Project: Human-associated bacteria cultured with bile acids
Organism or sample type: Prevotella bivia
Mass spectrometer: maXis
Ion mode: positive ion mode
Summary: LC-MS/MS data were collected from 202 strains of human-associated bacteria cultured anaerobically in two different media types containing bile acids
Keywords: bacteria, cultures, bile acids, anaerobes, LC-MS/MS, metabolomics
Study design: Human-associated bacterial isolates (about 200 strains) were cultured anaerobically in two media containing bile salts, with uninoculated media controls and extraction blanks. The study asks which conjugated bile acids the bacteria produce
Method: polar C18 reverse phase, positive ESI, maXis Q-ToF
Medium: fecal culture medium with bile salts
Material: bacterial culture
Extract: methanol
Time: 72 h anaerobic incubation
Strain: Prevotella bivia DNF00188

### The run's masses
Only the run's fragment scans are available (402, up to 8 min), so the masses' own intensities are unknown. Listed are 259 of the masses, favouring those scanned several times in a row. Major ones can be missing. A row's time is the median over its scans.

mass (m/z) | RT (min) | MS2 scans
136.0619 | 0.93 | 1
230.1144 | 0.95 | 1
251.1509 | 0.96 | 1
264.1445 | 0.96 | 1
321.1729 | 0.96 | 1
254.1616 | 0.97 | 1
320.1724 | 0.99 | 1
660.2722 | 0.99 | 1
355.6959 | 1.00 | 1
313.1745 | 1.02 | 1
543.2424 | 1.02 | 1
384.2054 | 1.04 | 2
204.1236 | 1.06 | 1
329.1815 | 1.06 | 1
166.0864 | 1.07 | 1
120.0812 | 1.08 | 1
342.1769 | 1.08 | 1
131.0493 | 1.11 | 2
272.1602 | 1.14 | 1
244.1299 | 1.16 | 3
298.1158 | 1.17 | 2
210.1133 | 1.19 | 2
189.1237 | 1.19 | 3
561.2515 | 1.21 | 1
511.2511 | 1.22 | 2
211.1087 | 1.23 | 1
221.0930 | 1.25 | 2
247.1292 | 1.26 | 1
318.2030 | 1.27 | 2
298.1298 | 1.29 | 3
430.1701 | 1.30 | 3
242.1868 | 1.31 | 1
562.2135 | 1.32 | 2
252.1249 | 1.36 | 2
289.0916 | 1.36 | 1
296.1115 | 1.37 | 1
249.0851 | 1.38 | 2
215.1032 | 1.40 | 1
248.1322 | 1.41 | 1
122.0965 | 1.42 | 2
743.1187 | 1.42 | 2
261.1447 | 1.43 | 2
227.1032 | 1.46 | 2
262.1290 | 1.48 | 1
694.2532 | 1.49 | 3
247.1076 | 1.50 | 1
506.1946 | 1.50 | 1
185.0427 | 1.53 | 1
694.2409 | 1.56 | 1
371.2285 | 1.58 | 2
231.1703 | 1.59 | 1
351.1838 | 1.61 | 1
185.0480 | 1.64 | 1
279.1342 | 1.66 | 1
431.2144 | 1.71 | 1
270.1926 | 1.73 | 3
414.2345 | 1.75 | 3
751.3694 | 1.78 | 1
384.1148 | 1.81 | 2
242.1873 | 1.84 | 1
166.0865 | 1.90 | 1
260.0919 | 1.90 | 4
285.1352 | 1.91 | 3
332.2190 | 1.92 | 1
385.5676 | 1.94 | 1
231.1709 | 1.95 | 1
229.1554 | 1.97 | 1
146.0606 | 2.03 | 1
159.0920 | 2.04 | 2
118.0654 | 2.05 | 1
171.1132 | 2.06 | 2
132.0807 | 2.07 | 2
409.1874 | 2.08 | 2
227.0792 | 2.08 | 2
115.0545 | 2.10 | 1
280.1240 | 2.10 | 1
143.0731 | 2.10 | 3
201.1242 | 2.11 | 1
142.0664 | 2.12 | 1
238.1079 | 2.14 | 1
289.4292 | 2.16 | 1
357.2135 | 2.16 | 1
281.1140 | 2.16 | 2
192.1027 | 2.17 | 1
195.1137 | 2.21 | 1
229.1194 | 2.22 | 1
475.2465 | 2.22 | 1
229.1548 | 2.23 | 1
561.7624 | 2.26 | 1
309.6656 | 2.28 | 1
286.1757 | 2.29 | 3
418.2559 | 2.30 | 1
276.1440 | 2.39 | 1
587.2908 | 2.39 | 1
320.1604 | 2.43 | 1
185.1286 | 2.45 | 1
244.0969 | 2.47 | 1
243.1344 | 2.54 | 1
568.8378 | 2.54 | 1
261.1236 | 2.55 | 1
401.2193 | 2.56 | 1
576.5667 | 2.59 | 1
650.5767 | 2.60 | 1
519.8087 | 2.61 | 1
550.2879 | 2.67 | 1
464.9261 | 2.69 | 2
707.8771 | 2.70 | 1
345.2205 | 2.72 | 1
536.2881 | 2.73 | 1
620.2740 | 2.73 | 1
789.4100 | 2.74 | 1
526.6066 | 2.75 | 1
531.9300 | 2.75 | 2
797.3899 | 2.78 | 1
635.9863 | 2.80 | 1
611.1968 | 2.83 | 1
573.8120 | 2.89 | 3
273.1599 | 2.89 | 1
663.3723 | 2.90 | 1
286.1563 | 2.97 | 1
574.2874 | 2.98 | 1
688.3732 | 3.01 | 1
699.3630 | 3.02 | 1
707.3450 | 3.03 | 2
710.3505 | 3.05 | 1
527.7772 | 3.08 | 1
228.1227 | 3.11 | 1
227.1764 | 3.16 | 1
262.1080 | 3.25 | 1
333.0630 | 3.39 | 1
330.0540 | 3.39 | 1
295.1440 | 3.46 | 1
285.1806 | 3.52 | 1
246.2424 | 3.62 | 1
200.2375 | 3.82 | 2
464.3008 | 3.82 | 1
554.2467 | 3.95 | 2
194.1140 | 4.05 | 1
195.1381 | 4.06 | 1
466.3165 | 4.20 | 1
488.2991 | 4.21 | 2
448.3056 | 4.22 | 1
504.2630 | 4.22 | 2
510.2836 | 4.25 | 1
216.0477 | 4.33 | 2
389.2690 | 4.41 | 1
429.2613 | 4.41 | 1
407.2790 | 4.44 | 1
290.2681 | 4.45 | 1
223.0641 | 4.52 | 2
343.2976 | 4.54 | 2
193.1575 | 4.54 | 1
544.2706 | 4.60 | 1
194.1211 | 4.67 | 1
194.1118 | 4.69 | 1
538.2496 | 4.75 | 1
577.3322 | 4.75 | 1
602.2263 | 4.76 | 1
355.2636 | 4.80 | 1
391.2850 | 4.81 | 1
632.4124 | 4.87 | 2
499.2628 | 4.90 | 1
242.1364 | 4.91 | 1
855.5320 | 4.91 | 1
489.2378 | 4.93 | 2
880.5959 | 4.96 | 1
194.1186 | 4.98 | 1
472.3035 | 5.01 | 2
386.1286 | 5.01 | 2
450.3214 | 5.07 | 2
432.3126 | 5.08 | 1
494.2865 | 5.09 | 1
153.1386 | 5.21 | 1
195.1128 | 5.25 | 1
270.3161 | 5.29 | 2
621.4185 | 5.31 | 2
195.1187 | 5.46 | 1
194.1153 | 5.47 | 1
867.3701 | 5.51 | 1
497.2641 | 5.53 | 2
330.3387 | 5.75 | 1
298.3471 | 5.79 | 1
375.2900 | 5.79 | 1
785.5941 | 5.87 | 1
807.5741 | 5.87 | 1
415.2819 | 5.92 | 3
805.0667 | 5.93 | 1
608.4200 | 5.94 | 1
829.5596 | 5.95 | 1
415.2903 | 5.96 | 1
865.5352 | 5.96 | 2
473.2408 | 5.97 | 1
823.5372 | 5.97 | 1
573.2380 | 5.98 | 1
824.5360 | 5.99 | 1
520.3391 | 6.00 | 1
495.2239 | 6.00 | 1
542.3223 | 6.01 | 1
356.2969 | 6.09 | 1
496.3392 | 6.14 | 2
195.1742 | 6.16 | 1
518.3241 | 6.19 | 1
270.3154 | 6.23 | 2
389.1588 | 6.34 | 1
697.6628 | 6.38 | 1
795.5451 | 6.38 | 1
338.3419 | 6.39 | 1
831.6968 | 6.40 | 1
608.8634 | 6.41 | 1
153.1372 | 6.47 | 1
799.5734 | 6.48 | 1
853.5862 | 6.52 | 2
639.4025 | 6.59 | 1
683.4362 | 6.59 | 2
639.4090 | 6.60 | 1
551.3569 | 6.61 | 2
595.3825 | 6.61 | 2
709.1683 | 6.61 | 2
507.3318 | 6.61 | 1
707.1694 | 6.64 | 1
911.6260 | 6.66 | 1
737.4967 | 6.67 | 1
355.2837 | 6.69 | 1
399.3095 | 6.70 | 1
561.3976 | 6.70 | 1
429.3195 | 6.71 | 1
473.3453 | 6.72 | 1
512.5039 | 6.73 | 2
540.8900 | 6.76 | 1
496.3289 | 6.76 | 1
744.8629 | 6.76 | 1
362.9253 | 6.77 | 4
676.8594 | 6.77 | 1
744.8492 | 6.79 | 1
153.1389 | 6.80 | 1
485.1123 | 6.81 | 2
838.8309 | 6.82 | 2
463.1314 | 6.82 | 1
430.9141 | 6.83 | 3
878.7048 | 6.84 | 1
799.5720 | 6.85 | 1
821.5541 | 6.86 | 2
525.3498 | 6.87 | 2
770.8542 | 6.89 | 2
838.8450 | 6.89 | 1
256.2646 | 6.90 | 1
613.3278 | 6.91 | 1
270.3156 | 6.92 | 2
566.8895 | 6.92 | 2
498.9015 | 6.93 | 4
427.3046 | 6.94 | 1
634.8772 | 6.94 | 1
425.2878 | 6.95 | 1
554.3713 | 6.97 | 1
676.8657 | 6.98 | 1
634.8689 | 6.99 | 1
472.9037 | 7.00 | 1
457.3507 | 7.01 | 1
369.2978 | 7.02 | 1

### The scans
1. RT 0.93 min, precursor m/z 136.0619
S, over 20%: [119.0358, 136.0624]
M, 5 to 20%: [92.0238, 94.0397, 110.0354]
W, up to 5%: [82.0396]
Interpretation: Adenine, C5H5N5, [M+H]+, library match (level 2). SMILES Nc1ncnc2[nH]cnc12.
Peak formulas, by exact mass: 136.0624: precursor; 119.0358: C5H3N4+ (NH3 lost); 94.0397: C4H4N3+ (CH2N2 lost); 92.0238: C4H2N3+ (CH4N2 lost); 82.0396: C3H4N3+ (C2H2N2 lost)

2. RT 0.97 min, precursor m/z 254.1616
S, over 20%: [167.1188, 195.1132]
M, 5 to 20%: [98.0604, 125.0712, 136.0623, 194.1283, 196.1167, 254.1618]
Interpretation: Tentatively Verpacamide A, NC(N)=NCCCC1NC(=O)C2CCCN2C1=O or a related isomer (C11H19N5O2, [M+H]+).
Peak formulas, by exact mass: 195.1132: C10H15N2O2+ (CH5N3 lost); 194.1283: C10H16N3O+ (CH4N2O lost); 167.1188: C9H15N2O+ (C2H5N3O lost); 136.0623: C5H6N5+ (C6H14O2 lost); 125.0712: C6H9N2O+ (C5H11N3O lost); 98.0604: C5H8NO+ (C6H12N4O lost)

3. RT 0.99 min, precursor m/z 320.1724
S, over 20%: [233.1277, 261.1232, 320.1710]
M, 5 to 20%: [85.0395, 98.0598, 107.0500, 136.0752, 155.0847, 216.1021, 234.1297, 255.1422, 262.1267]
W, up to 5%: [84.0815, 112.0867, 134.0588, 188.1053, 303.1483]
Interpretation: Tentatively N=C(N)NCCCC1NC(=O)C(Cc2ccc(O)cc2)NC1=O or a related isomer (C15H21N5O3, [M+H]+).
Peak formulas, by exact mass: 320.1710: precursor; 261.1232: C14H17N2O3+ (CH5N3 lost); 233.1277: C13H17N2O2+ (C2H5N3O lost); 216.1021: C13H14NO2+ (C2H8N4O lost); 155.0847: C12H11+ (C3H11N5O3 lost); 136.0752: C8H10NO+ (C7H12N4O2 lost); 112.0867: C5H10N3+; 107.0500: C7H7O+; 98.0598: C5H8NO+; 85.0395: C3H5N2O+; 84.0815: C5H10N+

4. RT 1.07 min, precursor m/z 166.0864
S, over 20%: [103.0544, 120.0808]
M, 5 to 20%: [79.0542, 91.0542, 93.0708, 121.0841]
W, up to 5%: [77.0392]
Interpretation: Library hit: Phenylalanine; C9H11NO2; [M+H]+; NC(Cc1ccccc1)C(=O)O.
Peak formulas, by exact mass: 120.0808: C8H10N+ phenylalanine immonium; 103.0544: C8H7+ (CH5NO2 lost); 93.0708: C7H9+ from *Cc1ccccc1; 91.0542: C7H7+ benzyl/tropylium; 79.0542: C6H7+ from *c1ccccc1

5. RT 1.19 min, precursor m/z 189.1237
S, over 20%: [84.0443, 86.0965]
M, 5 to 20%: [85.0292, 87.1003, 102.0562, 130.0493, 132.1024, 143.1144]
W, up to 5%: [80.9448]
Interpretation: Likely formula C8H16N2O3 ([M+H]+, ion C8H17N2O3+).
Chance of each structure for C8H16N2O3 [M+H]+: Gly-Leu, CC(C)CC(NC(=O)CN)C(=O)O 32%; Gly-Ile, CCC(C)C(NC(=O)CN)C(=O)O 10%; not listed 58%
Peak formulas, by exact mass: 132.1024: C6H14NO2+ (C2H3NO lost); 130.0493: C5H8NO3+ (C3H9N lost); 86.0965: C5H12N+ (C3H5NO3 lost); 85.0292: C4H5O2+ (C4H12N2O lost); 84.0443: C4H6NO+ (C4H11NO2 lost)

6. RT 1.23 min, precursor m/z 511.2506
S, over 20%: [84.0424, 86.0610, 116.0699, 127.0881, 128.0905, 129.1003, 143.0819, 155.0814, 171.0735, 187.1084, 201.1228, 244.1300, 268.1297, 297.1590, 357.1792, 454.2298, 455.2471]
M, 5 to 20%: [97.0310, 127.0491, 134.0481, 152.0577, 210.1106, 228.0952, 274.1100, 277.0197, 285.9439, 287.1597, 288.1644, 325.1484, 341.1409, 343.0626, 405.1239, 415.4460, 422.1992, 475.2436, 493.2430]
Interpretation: Tentatively CC(NC(=O)C1CCCN1C(=O)CNC(=O)C1CC(O)CN1C(=O)C1CCCN1C(=O)CN)C(=O)O or a related isomer (C22H34N6O8, [M+H]+). A better scan would help confirm this.
Chance of each structure for C22H34N6O8 [M+H]+: CC(NC(=O)C1CCCN1C(=O)CNC(=O)C1CC(O)CN1C(=O)C1CCCN1C(=O)CN)C(=O)O 36%; not listed 64%
Peak formulas, by exact mass: 454.2298: C20H32N5O7+ (C2H3NO lost); 343.0626: C10H11N6O8+ (C12H24 lost); 341.1409: C9H21N6O8+ (C13H14 lost); 297.1590: C18H21N2O2+; 287.1597: C13H23N2O5+; 268.1297: C12H18N3O4+; 244.1300: C10H18N3O4+; 201.1228: C9H17N2O3+; 187.1084: C8H15N2O3+; 155.0814: C7H11N2O2+; 152.0577: C7H8N2O2+•; 143.0819: C6H11N2O2+; 134.0481: C7H6N2O+•; 116.0699: C5H10NO2+; 86.0610: C4H8NO+

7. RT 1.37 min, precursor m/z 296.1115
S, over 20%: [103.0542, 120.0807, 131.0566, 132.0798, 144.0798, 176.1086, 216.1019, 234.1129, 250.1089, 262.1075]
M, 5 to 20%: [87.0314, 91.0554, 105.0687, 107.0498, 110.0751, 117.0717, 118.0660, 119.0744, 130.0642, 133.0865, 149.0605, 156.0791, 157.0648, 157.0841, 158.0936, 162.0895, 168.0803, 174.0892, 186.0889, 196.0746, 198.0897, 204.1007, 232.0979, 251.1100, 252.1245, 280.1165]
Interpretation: Tentatively 2-[[(1R)-1-carboxy-2-phenylethyl]amino]pentanedioic acid, O=C(O)CCC(NC(Cc1ccccc1)C(=O)O)C(=O)O (C14H17NO6, [M+H]+). A better scan would help confirm this.
Chance of each structure for C14H17NO6 [M+H]+: 2-[[(1R)-1-carboxy-2-phenylethyl]amino]pentanedioic acid, O=C(O)CCC(NC(Cc1ccccc1)C(=O)O)C(=O)O 55%; not listed 45%
Peak formulas, by exact mass: 234.1129: C13H16NO3+ (CH2O3 lost); 216.1019: C13H14NO2+ (CH4O4 lost); 168.0803: C12H10N+; 157.0648: C11H9O+ (C3H9NO5 lost); 149.0605: C9H9O2+ (C5H9NO4 lost); 144.0798: C10H10N+ (C4H8O6 lost); 133.0865: C6H13O3+ (C8H5NO3 lost); 132.0798: C9H10N+ (C5H8O6 lost); 130.0642: C9H8N+ (C5H10O6 lost); 120.0807: C8H10N+ (C6H8O6 lost); 118.0660: C8H8N+ (C6H10O6 lost); 107.0498: C7H7O+ (C7H11NO5 lost); 103.0542: C8H7+ (C6H11NO6 lost)

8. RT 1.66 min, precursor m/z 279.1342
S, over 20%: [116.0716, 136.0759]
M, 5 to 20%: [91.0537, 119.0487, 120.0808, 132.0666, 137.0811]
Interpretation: tyrosyl-proline, NC(Cc1ccc(O)cc1)C(=O)N1CCCC1C(=O)O or a close isomer (C14H18N2O4, [M+H]+).
Peak formulas, by exact mass: 136.0759: C8H10NO+ (C6H9NO3 lost); 120.0808: C8H10N+ (C6H9NO4 lost); 119.0487: C8H7O+ (C6H12N2O3 lost); 116.0716: C5H10NO2+ (C9H9NO2 lost); 91.0537: C7H7+ (C7H12N2O4 lost)

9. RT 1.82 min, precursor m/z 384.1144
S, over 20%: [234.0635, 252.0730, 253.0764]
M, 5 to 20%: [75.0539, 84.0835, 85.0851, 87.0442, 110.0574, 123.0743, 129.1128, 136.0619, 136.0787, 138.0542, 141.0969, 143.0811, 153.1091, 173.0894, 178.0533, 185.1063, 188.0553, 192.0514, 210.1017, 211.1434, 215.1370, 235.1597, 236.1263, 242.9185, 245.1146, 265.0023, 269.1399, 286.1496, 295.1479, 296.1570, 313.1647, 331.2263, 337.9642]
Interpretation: Likely S-N6-succinyladenosine, O=C(O)CC(Nc1ncnc2c1ncn2C1OC(CO)C(O)C1O)C(=O)O (C14H17N5O8, [M+H]+).
Chance of each structure for C14H17N5O8 [M+H]+: S-N6-succinyladenosine, O=C(O)CC(Nc1ncnc2c1ncn2C1OC(CO)C(O)C1O)C(=O)O 78%; Nc1nc2c(c(=O)[nH]1)n(CC=CC(=O)O)c(=O)n2C1OC(CO)C(O)C1O 4%; not listed 18%
Peak formulas, by exact mass: 252.0730: C9H10N5O4+ from *n1cnc2c(NC(CC(=O)O)C(=O)O)ncnc21; 234.0635: C11H10N2O4+•; 210.1017: C13H12N3+ (CH6N2O8 lost); 192.0514: C7H6N5O2+ (C7H12O6 lost); 188.0553: C7H10NO5+ (C7H8N4O3 lost); 143.0811: C6H11N2O2+; 138.0542: C7H8NO2+; 136.0619: C5H6N5+ protonated adenine; 129.1128: C5H13N4+; 87.0442: C4H7O2+

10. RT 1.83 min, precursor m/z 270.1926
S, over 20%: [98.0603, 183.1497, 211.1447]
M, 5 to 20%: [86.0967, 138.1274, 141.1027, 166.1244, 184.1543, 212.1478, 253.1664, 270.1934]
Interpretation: Likely formula C12H23N5O2 ([M+H]+, ion C12H24N5O2+).
Chance of each structure for C12H23N5O2 [M+H]+: cyclo(L-Leu-Arg), CC(C)CC1NC(=O)C(CCCNC(=N)N)NC1=O 44%; CCC(C)C1NC(=O)C(CCCNC(=N)N)NC1=O (in silico) 7%; not listed 49%
Peak formulas, by exact mass: 270.1934: precursor; 253.1664: C12H21N4O2+ (NH3 lost); 211.1447: C11H19N2O2+ (CH5N3 lost); 183.1497: C10H19N2O+ (C2H5N3O lost); 141.1027: C7H13N2O+ (C5H11N3O lost); 138.1274: C9H16N+ (C3H8N4O2 lost); 98.0603: C5H8NO+ (C7H16N4O lost); 86.0967: C5H12N+ (C7H12N4O2 lost)

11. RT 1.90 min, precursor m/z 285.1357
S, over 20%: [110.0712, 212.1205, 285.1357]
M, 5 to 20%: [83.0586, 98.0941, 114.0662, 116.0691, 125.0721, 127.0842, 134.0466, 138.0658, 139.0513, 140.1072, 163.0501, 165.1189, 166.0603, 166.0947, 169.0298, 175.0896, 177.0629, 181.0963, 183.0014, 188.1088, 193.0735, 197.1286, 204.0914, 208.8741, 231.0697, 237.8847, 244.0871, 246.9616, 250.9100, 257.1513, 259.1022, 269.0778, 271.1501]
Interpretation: Likely formula C15H16N4O2 ([M+H]+, ion C15H17N4O2+). A better scan would help confirm this.
Chance of each structure for C15H16N4O2 [M+H]+: CYCLO(-HIS-PHE), O=C1NC(Cc2cnc[nH]2)C(=O)NC1Cc1ccccc1 30%; not listed 70%
Peak formulas, by exact mass: 285.1357: precursor; 181.0963: C9H13N2O2+ (C6H4N2 lost); 166.0603: C7H8N3O2+ (C8H9N lost); 163.0501: C8H7N2O2+ (C7H10N2 lost); 138.0658: C6H8N3O+ (C9H9NO lost); 114.0662: C4H8N3O+ (C11H9NO lost); 110.0712: C5H8N3+ (C10H9NO2 lost)

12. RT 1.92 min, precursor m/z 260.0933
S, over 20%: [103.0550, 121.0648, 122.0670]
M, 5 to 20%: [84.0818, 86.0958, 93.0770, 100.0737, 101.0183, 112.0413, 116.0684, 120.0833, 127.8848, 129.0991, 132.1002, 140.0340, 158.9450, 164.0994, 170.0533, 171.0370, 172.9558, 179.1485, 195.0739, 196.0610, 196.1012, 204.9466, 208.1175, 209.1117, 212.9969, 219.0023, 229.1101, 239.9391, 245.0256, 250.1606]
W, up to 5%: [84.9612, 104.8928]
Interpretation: Likely formula C14H13NO4 ([M+H]+, ion C14H14NO4+). A better scan would help confirm this.
Peak formulas, by exact mass: 196.0610: C9H10NO4+ (C5H4 lost); 140.0340: C6H6NO3+ (C8H8O lost); 121.0648: C8H9O+ (C6H5NO3 lost); 103.0550: C8H7+ (C6H7NO4 lost)

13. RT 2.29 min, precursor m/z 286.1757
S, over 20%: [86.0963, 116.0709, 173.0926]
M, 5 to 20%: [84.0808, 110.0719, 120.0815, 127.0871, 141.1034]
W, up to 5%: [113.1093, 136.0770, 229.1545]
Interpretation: Likely formula C13H23N3O4 ([M+H]+, ion C13H24N3O4+).
Chance of each structure for C13H23N3O4 [M+H]+: CC(C)CC(N)C(=O)NCC(=O)N1CCCC1C(=O)O 21%; Gly-Leu-Pro, CC(C)CC(NC(=O)CN)C(=O)N1CCCC1C(=O)O 12%; Ile-Gly-Pro, CCC(C)C(N)C(=O)NCC(=O)N1CCCC1C(=O)O 5%; not listed 62%
Peak formulas, by exact mass: 229.1545: C11H21N2O3+ (C2H3NO lost); 173.0926: C7H13N2O3+ (C6H11NO lost); 127.0871: C6H11N2O+ (C7H13NO3 lost); 120.0815: C8H10N+ (C5H14N2O4 lost); 116.0709: C5H10NO2+ (C8H14N2O2 lost); 110.0719: C5H8N3+ (C8H16O4 lost); 86.0963: C5H12N+; 84.0808: C5H10N+

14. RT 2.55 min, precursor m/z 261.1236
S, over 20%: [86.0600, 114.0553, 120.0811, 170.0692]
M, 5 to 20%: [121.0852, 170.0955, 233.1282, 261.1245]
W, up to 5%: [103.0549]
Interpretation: Level 3: C14H16N2O3 | [M+H]+ | cyclo(Phe-4-Hyp) or isomer | O=C1NC(Cc2ccccc2)C(=O)N2CC(O)CC12.
Peak formulas, by exact mass: 261.1245: precursor; 233.1282: C13H17N2O2+ (CO lost); 170.0692: C7H10N2O3+•; 120.0811: C8H10N+ (C6H7NO3 lost); 114.0553: C5H8NO2+ (C9H9NO lost); 103.0549: C8H7+ (C6H10N2O3 lost)

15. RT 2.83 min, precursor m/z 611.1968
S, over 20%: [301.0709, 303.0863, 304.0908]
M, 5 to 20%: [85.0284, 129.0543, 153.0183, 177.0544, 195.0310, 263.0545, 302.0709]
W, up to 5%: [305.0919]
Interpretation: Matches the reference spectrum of Hesperidin. Formula C28H34O15, ion [M+H]+, structure COc1ccc(C2CC(=O)c3c(O)cc(OC4OC(COC5OC(C)C(O)C(O)C5O)C(O)C(O)C4O)cc3O2)cc1O. The isomer Neohesperidin (COc1ccc(C2CC(=O)c3c(O)cc(OC4OC(CO)C(O)C(O)C4OC4OC(C)C(O)C(O)C4O)cc3O2)cc1O) fits about as well.
Peak formulas, by exact mass: 303.0863: C16H15O6+; 301.0709: C16H13O6+; 263.0545: C13H11O6+; 177.0544: C10H9O3+; 153.0183: C7H5O4+; 129.0543: C6H9O3+; 85.0284: C4H5O2+

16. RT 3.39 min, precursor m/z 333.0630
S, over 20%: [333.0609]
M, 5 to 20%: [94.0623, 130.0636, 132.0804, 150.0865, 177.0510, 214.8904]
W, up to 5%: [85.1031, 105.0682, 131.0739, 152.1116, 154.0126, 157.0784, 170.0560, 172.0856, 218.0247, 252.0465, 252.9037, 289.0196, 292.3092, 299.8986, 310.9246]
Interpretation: Tentatively Sulfadimethoxine, COc1cc(NS(=O)(=O)c2ccc(N)cc2)nc(OC)n1 (C12H14N4O4S, [M+Na]+). This ion alone may not settle the call.
Peak formulas, by exact mass: 333.0609: precursor; 218.0247: C9H9NNaO2S+ (C3H5N3O2 lost); 177.0510: C6H8N3NaO2+•; 172.0856: C10H13NaO+•; 170.0560: C6H8N3O3+ (C6H6NNaOS lost); 154.0126: C6H4NO4+ (C6H10N3NaS lost); 132.0804: C9H10N+; 131.0739: C9H9N+•; 130.0636: C7H9NNa+; 94.0623: C4H9NNa+

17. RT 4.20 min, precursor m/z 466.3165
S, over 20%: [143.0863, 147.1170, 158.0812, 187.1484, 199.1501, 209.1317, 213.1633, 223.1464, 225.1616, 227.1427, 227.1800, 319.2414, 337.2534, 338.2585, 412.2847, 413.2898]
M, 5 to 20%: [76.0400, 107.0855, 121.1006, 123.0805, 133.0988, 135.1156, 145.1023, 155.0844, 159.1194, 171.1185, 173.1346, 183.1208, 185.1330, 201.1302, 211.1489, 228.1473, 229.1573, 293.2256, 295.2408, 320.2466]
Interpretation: Formula C26H43NO6, ion [M+H]+. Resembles glycocholic acid (C12(C)CCC(O)CC1CC(O)C1C2CC(O)C2(C)C(C(C)CCC(=O)NCC(=O)O)CCC12) but not peak for peak; possibly an isomer.
Peak formulas, by exact mass: 412.2847: C26H38NO3+ (3 H2O lost); 337.2534: C24H33O+; 319.2414: C24H31+; 227.1800: C17H23+; 227.1427: C16H19O+; 213.1633: C16H21+; 211.1489: C16H19+; 209.1317: C16H17+; 187.1484: C14H19+; 185.1330: C14H17+; 158.0812: C7H12NO3+; 147.1170: C11H15+; 143.0863: C11H11+; 121.1006: C9H13+; 107.0855: C8H11+

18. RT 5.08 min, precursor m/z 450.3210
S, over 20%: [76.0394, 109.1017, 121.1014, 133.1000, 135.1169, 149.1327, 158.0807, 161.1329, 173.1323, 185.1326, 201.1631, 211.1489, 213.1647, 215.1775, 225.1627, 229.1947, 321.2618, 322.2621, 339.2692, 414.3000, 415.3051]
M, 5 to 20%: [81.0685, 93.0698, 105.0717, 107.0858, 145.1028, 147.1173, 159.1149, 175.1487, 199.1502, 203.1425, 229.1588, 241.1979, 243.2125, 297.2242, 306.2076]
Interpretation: C26H43NO5, [M+H]+: Glycoursodeoxycholic acid or an isomer (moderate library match). CC(CCC(=O)NCC(=O)O)C1CCC2C3C(O)CC4CC(O)CCC4(C)C3CCC12C The spectrum does not separate it from glycodeoxycholic acid (CC(CCC(=O)NCC(=O)O)C1CCC2C3CCC4CC(O)CCC4(C)C3CC(O)C12C).
Peak formulas, by exact mass: 414.3000: C26H40NO3+ (2 H2O lost); 339.2692: C24H35O+; 229.1947: C17H25+; 229.1588: C16H21O+; 213.1647: C16H21+; 211.1489: C16H19+; 201.1631: C15H21+; 185.1326: C14H17+; 175.1487: C13H19+; 173.1323: C13H17+; 161.1329: C12H17+; 158.0807: C7H12NO3+; 149.1327: C11H17+; 147.1173: C11H15+; 135.1169: C10H15+; 121.1014: C9H13+; 109.1017: C8H13+; 107.0858: C8H11+; 93.0698: C7H9+; 76.0394: C2H6NO2+

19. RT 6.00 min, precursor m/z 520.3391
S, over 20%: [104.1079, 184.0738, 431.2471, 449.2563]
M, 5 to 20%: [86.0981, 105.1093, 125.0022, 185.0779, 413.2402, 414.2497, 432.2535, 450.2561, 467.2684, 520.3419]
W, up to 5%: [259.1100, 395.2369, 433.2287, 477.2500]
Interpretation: Level 3: LPC 18:2 | C26H50NO7P | [M+H]+.
Peak formulas, by exact mass: 520.3419: precursor; 259.1100: C12H20O4P+; 184.0738: C5H15NO4P+; 104.1079: C5H14NO+

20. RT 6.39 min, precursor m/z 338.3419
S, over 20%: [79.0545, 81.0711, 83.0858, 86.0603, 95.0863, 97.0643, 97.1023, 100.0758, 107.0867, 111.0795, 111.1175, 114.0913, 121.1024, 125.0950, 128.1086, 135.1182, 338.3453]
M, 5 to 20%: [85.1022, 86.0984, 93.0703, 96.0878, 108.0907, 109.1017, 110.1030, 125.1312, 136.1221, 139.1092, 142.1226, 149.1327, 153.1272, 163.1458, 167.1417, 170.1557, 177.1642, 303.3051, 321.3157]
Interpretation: Tentatively the lipid FA 22:1 amide (C22H43NO, [M+H]+).
Peak formulas, by exact mass: 338.3453: precursor; 321.3157: C22H41O+ (NH3 lost); 303.3051: C22H39+ (H2O + NH3 lost); 177.1642: C13H21+; 153.1272: C10H17O+ (C12H27N lost); 149.1327: C11H17+; 142.1226: C8H16NO+ (C14H28 lost); 114.0913: C6H12NO+; 111.1175: C8H15+; 111.0795: C7H11O+; 109.1017: C8H13+; 100.0758: C5H10NO+; 97.0643: C6H9O+; 95.0863: C7H11+; 93.0703: C7H9+; 86.0603: C4H8NO+; 83.0858: C6H11+; 79.0545: C6H7+

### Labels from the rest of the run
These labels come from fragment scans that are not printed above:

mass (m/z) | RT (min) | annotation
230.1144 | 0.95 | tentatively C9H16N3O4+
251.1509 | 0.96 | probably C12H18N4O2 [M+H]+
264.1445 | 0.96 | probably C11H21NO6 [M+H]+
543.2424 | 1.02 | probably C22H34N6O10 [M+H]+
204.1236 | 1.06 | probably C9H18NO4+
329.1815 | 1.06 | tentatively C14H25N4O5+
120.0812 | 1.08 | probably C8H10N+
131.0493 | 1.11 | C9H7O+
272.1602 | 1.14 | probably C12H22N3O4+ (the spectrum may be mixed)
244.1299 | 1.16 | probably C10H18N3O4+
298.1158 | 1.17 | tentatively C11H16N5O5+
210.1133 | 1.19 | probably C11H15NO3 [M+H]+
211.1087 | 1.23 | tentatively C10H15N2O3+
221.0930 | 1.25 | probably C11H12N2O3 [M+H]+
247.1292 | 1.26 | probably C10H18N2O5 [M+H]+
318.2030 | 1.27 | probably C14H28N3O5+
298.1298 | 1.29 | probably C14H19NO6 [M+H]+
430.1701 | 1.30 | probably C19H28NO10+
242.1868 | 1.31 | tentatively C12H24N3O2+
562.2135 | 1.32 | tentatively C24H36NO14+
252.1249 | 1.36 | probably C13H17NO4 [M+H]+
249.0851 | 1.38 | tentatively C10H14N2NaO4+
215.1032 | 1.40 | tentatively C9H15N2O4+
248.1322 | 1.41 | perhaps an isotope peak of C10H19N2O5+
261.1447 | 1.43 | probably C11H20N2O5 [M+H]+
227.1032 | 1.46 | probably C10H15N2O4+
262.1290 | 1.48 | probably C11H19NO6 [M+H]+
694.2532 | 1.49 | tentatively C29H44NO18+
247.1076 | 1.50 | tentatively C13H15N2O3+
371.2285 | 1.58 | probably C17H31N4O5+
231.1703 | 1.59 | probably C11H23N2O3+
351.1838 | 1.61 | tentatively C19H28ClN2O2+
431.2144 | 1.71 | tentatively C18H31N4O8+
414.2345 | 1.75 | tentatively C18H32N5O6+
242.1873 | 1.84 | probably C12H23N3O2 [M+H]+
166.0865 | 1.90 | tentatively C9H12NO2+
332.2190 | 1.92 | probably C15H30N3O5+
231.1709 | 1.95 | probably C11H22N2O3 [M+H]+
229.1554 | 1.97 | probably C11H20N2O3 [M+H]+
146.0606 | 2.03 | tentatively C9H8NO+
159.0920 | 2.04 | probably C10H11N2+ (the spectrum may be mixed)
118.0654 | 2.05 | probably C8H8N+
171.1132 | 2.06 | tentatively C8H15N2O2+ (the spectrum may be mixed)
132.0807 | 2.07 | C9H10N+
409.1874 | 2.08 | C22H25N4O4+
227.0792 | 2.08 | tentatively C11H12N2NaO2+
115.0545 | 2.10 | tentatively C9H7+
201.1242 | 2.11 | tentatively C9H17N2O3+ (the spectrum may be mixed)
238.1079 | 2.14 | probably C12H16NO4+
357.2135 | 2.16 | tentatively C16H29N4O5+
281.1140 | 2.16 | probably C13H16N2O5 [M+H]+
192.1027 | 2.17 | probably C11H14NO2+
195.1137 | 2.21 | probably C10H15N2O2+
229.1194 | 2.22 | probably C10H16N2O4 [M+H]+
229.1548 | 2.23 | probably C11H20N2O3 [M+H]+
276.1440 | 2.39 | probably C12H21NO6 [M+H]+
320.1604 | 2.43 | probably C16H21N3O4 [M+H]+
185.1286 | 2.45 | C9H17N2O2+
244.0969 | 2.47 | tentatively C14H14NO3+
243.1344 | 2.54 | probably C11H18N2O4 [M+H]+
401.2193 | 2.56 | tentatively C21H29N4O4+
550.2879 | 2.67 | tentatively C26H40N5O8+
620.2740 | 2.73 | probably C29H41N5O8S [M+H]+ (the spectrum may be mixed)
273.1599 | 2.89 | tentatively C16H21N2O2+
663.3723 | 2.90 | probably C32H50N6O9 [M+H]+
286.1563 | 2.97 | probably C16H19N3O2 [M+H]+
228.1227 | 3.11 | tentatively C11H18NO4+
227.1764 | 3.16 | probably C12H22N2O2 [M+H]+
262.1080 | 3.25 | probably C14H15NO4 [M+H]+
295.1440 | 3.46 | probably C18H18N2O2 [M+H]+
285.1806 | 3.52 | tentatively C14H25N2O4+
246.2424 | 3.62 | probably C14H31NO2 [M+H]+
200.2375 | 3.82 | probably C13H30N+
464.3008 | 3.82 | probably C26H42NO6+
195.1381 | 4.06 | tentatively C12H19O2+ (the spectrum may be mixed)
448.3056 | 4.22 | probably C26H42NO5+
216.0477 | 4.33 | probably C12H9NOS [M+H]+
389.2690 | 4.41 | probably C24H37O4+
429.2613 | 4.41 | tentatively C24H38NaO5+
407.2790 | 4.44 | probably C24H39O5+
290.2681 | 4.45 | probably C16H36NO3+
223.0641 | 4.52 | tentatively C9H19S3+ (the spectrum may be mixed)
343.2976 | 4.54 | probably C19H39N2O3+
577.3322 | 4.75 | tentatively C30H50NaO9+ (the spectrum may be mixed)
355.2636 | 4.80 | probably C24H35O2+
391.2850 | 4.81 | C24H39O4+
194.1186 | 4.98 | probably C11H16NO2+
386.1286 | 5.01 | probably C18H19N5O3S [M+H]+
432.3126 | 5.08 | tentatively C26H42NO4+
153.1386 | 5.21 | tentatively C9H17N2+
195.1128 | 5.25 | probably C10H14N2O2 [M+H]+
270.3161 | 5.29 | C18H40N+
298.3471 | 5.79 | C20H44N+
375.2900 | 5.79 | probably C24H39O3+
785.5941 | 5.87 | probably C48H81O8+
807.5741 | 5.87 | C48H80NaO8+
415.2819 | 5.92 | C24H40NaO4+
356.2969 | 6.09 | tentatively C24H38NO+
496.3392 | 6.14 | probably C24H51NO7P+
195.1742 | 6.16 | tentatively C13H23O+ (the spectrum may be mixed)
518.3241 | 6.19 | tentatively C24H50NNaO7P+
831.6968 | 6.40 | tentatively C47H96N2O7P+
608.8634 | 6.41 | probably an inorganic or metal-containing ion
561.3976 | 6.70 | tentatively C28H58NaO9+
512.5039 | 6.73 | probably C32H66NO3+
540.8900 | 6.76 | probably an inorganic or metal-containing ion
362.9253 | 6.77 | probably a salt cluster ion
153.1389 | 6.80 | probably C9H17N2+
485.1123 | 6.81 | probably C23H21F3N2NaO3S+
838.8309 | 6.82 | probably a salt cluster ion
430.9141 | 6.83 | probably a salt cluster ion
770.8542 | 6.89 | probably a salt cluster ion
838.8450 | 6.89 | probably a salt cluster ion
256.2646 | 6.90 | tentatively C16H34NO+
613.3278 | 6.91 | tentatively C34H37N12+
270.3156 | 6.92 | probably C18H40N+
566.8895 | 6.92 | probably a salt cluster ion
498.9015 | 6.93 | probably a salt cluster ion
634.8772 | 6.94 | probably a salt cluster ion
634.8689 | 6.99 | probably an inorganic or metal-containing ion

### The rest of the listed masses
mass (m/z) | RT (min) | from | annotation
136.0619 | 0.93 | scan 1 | putatively Adenine, C5H5N5 [M+H]+
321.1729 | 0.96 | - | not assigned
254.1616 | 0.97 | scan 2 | tentatively Verpacamide A or an isomer, C11H19N5O2 [M+H]+
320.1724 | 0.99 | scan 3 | tentatively N=C(N)NCCCC1NC(=O)C(Cc2ccc(O)cc2)NC1=O or an isomer, C15H21N5O3 [M+H]+
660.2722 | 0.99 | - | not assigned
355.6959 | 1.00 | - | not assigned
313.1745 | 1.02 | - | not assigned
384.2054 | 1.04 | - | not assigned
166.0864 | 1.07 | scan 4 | putatively Phenylalanine, C9H11NO2 [M+H]+
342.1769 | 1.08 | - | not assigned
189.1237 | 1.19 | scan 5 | probably C8H16N2O3 [M+H]+
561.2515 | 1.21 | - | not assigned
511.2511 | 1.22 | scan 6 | tentatively CC(NC(=O)C1CCCN1C(=O)CNC(=O)C1CC(O)CN1C(=O)C1CCCN1C(=O)CN)C(=O)O or an isomer, C22H34N6O8 [M+H]+
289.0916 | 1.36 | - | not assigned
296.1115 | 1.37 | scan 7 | tentatively 2-[[(1R)-1-carboxy-2-phenylethyl]amino]pentanedioic acid, C14H17NO6 [M+H]+
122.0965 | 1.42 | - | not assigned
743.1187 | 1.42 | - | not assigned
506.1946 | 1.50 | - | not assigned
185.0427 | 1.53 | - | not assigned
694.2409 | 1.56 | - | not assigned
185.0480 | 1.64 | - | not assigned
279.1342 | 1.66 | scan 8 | tyrosyl-proline or an isomer, C14H18N2O4 [M+H]+
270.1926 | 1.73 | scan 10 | probably C12H23N5O2 [M+H]+
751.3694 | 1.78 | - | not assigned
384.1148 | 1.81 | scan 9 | likely S-N6-succinyladenosine, C14H17N5O8 [M+H]+
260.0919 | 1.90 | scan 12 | probably C14H13NO4 [M+H]+
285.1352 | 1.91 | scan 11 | probably C15H16N4O2 [M+H]+
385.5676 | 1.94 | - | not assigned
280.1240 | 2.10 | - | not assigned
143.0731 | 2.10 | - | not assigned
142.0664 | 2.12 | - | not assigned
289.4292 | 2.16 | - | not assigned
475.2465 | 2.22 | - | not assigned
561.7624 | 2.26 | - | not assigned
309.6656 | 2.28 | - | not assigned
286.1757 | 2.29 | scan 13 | probably C13H23N3O4 [M+H]+
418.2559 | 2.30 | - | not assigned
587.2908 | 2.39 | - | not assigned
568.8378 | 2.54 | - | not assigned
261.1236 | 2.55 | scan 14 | tentatively cyclo(Phe-4-Hyp) or an isomer, C14H16N2O3 [M+H]+
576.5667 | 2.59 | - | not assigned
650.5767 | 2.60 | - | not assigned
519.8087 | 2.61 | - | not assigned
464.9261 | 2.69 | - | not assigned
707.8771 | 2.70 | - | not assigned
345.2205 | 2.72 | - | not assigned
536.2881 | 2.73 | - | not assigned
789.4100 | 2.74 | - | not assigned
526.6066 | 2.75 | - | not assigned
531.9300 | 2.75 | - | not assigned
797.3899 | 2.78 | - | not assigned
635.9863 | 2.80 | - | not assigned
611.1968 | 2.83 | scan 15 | putatively Hesperidin or an isomer, C28H34O15 [M+H]+
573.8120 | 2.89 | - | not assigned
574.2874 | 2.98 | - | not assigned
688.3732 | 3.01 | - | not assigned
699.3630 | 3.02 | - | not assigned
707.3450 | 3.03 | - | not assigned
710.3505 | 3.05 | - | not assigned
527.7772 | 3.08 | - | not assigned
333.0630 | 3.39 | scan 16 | tentatively Sulfadimethoxine, C12H14N4O4S [M+Na]+, often an added standard
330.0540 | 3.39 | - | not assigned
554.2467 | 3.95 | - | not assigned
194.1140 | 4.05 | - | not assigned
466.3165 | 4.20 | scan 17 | tentatively glycocholic acid or an isomer, C26H43NO6 [M+H]+
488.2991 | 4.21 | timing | probably [M+Na]+ of the molecule that gives 466.3165 (tentatively glycocholic acid or an isomer)
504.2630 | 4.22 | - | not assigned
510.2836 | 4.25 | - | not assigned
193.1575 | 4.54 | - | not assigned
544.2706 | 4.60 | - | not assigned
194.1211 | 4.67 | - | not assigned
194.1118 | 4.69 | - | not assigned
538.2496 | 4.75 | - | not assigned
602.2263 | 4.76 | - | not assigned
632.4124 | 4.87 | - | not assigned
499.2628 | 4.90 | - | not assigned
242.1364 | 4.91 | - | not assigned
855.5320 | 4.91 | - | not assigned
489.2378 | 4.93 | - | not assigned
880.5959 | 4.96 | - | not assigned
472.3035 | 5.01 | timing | probably [M+Na]+ of the molecule that gives 450.3214 (tentatively Glycoursodeoxycholic acid or an isomer)
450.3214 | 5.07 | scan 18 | tentatively Glycoursodeoxycholic acid or an isomer, C26H43NO5 [M+H]+
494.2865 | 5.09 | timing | probably [M+2Na-H]+ of the molecule that gives 450.3214 (tentatively Glycoursodeoxycholic acid or an isomer)
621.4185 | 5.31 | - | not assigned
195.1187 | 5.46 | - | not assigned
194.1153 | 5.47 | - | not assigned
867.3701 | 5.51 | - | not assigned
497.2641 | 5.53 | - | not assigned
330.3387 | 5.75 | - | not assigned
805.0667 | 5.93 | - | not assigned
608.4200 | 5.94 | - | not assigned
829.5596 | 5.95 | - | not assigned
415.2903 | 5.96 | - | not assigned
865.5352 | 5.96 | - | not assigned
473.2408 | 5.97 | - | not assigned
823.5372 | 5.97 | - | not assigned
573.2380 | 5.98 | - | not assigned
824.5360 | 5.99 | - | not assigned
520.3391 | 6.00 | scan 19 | LPC 18:2, C26H50NO7P [M+H]+
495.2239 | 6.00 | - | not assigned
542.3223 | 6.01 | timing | probably [M+Na]+ of the molecule that gives 520.3391 (LPC 18:2)
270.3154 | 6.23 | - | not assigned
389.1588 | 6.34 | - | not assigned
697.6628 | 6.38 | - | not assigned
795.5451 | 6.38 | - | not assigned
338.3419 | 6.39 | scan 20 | tentatively FA 22:1 amide, C22H43NO [M+H]+, usually a lab contaminant
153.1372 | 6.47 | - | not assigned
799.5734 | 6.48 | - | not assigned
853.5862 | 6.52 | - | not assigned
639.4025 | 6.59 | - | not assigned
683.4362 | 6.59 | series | likely a PEG-type polymer or detergent, in a series 44.026 Da apart in neutral mass
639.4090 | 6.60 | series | likely a PEG-type polymer or detergent, in a series 44.026 Da apart in neutral mass
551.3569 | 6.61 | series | likely a PEG-type polymer or detergent, in a series 44.026 Da apart in neutral mass
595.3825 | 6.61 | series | likely a PEG-type polymer or detergent, in a series 44.026 Da apart in neutral mass
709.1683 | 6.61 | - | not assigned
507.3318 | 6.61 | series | likely a PEG-type polymer or detergent, in a series 44.026 Da apart in neutral mass
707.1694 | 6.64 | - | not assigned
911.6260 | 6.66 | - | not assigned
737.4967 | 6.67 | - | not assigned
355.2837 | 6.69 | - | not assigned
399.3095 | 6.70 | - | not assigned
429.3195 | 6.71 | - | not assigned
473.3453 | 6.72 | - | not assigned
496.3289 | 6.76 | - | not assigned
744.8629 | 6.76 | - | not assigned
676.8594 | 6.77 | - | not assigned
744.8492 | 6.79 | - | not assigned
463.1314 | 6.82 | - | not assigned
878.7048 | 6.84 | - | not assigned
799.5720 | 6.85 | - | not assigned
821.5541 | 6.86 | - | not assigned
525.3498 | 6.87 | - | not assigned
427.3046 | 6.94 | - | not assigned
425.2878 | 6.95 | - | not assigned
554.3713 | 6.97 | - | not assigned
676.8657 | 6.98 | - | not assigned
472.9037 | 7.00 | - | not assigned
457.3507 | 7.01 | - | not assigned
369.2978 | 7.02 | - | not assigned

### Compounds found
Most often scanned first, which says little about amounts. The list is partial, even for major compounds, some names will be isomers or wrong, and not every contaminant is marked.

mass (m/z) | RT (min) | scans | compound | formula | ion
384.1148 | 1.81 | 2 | likely S-N6-succinyladenosine | C14H17N5O8 | [M+H]+
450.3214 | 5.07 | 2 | tentatively Glycoursodeoxycholic acid or an isomer | C26H43NO5 | [M+H]+
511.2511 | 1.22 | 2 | tentatively CC(NC(=O)C1CCCN1C(=O)CNC(=O)C1CC(O)CN1C(=O)C1CCCN1C(=O)CN)C(=O)O or an isomer | C22H34N6O8 | [M+H]+
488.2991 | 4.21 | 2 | tentatively glycocholic acid or an isomer | C26H43NO6 | probably [M+Na]+
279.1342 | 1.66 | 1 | tyrosyl-proline or an isomer | C14H18N2O4 | [M+H]+
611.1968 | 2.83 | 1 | putatively Hesperidin or an isomer | C28H34O15 | [M+H]+
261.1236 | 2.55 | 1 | tentatively cyclo(Phe-4-Hyp) or an isomer | C14H16N2O3 | [M+H]+
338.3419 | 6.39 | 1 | tentatively FA 22:1 amide, usually a lab contaminant | C22H43NO | [M+H]+
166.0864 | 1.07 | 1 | putatively Phenylalanine | C9H11NO2 | [M+H]+
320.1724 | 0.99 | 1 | tentatively N=C(N)NCCCC1NC(=O)C(Cc2ccc(O)cc2)NC1=O or an isomer | C15H21N5O3 | [M+H]+
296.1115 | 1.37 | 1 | tentatively 2-[[(1R)-1-carboxy-2-phenylethyl]amino]pentanedioic acid | C14H17NO6 | [M+H]+
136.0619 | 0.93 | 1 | putatively Adenine | C5H5N5 | [M+H]+
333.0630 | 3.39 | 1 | tentatively Sulfadimethoxine, often an added standard | C12H14N4O4S | [M+Na]+
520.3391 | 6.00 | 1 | LPC 18:2 | C26H50NO7P | [M+H]+
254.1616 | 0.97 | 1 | tentatively Verpacamide A or an isomer | C11H19N5O2 | [M+H]+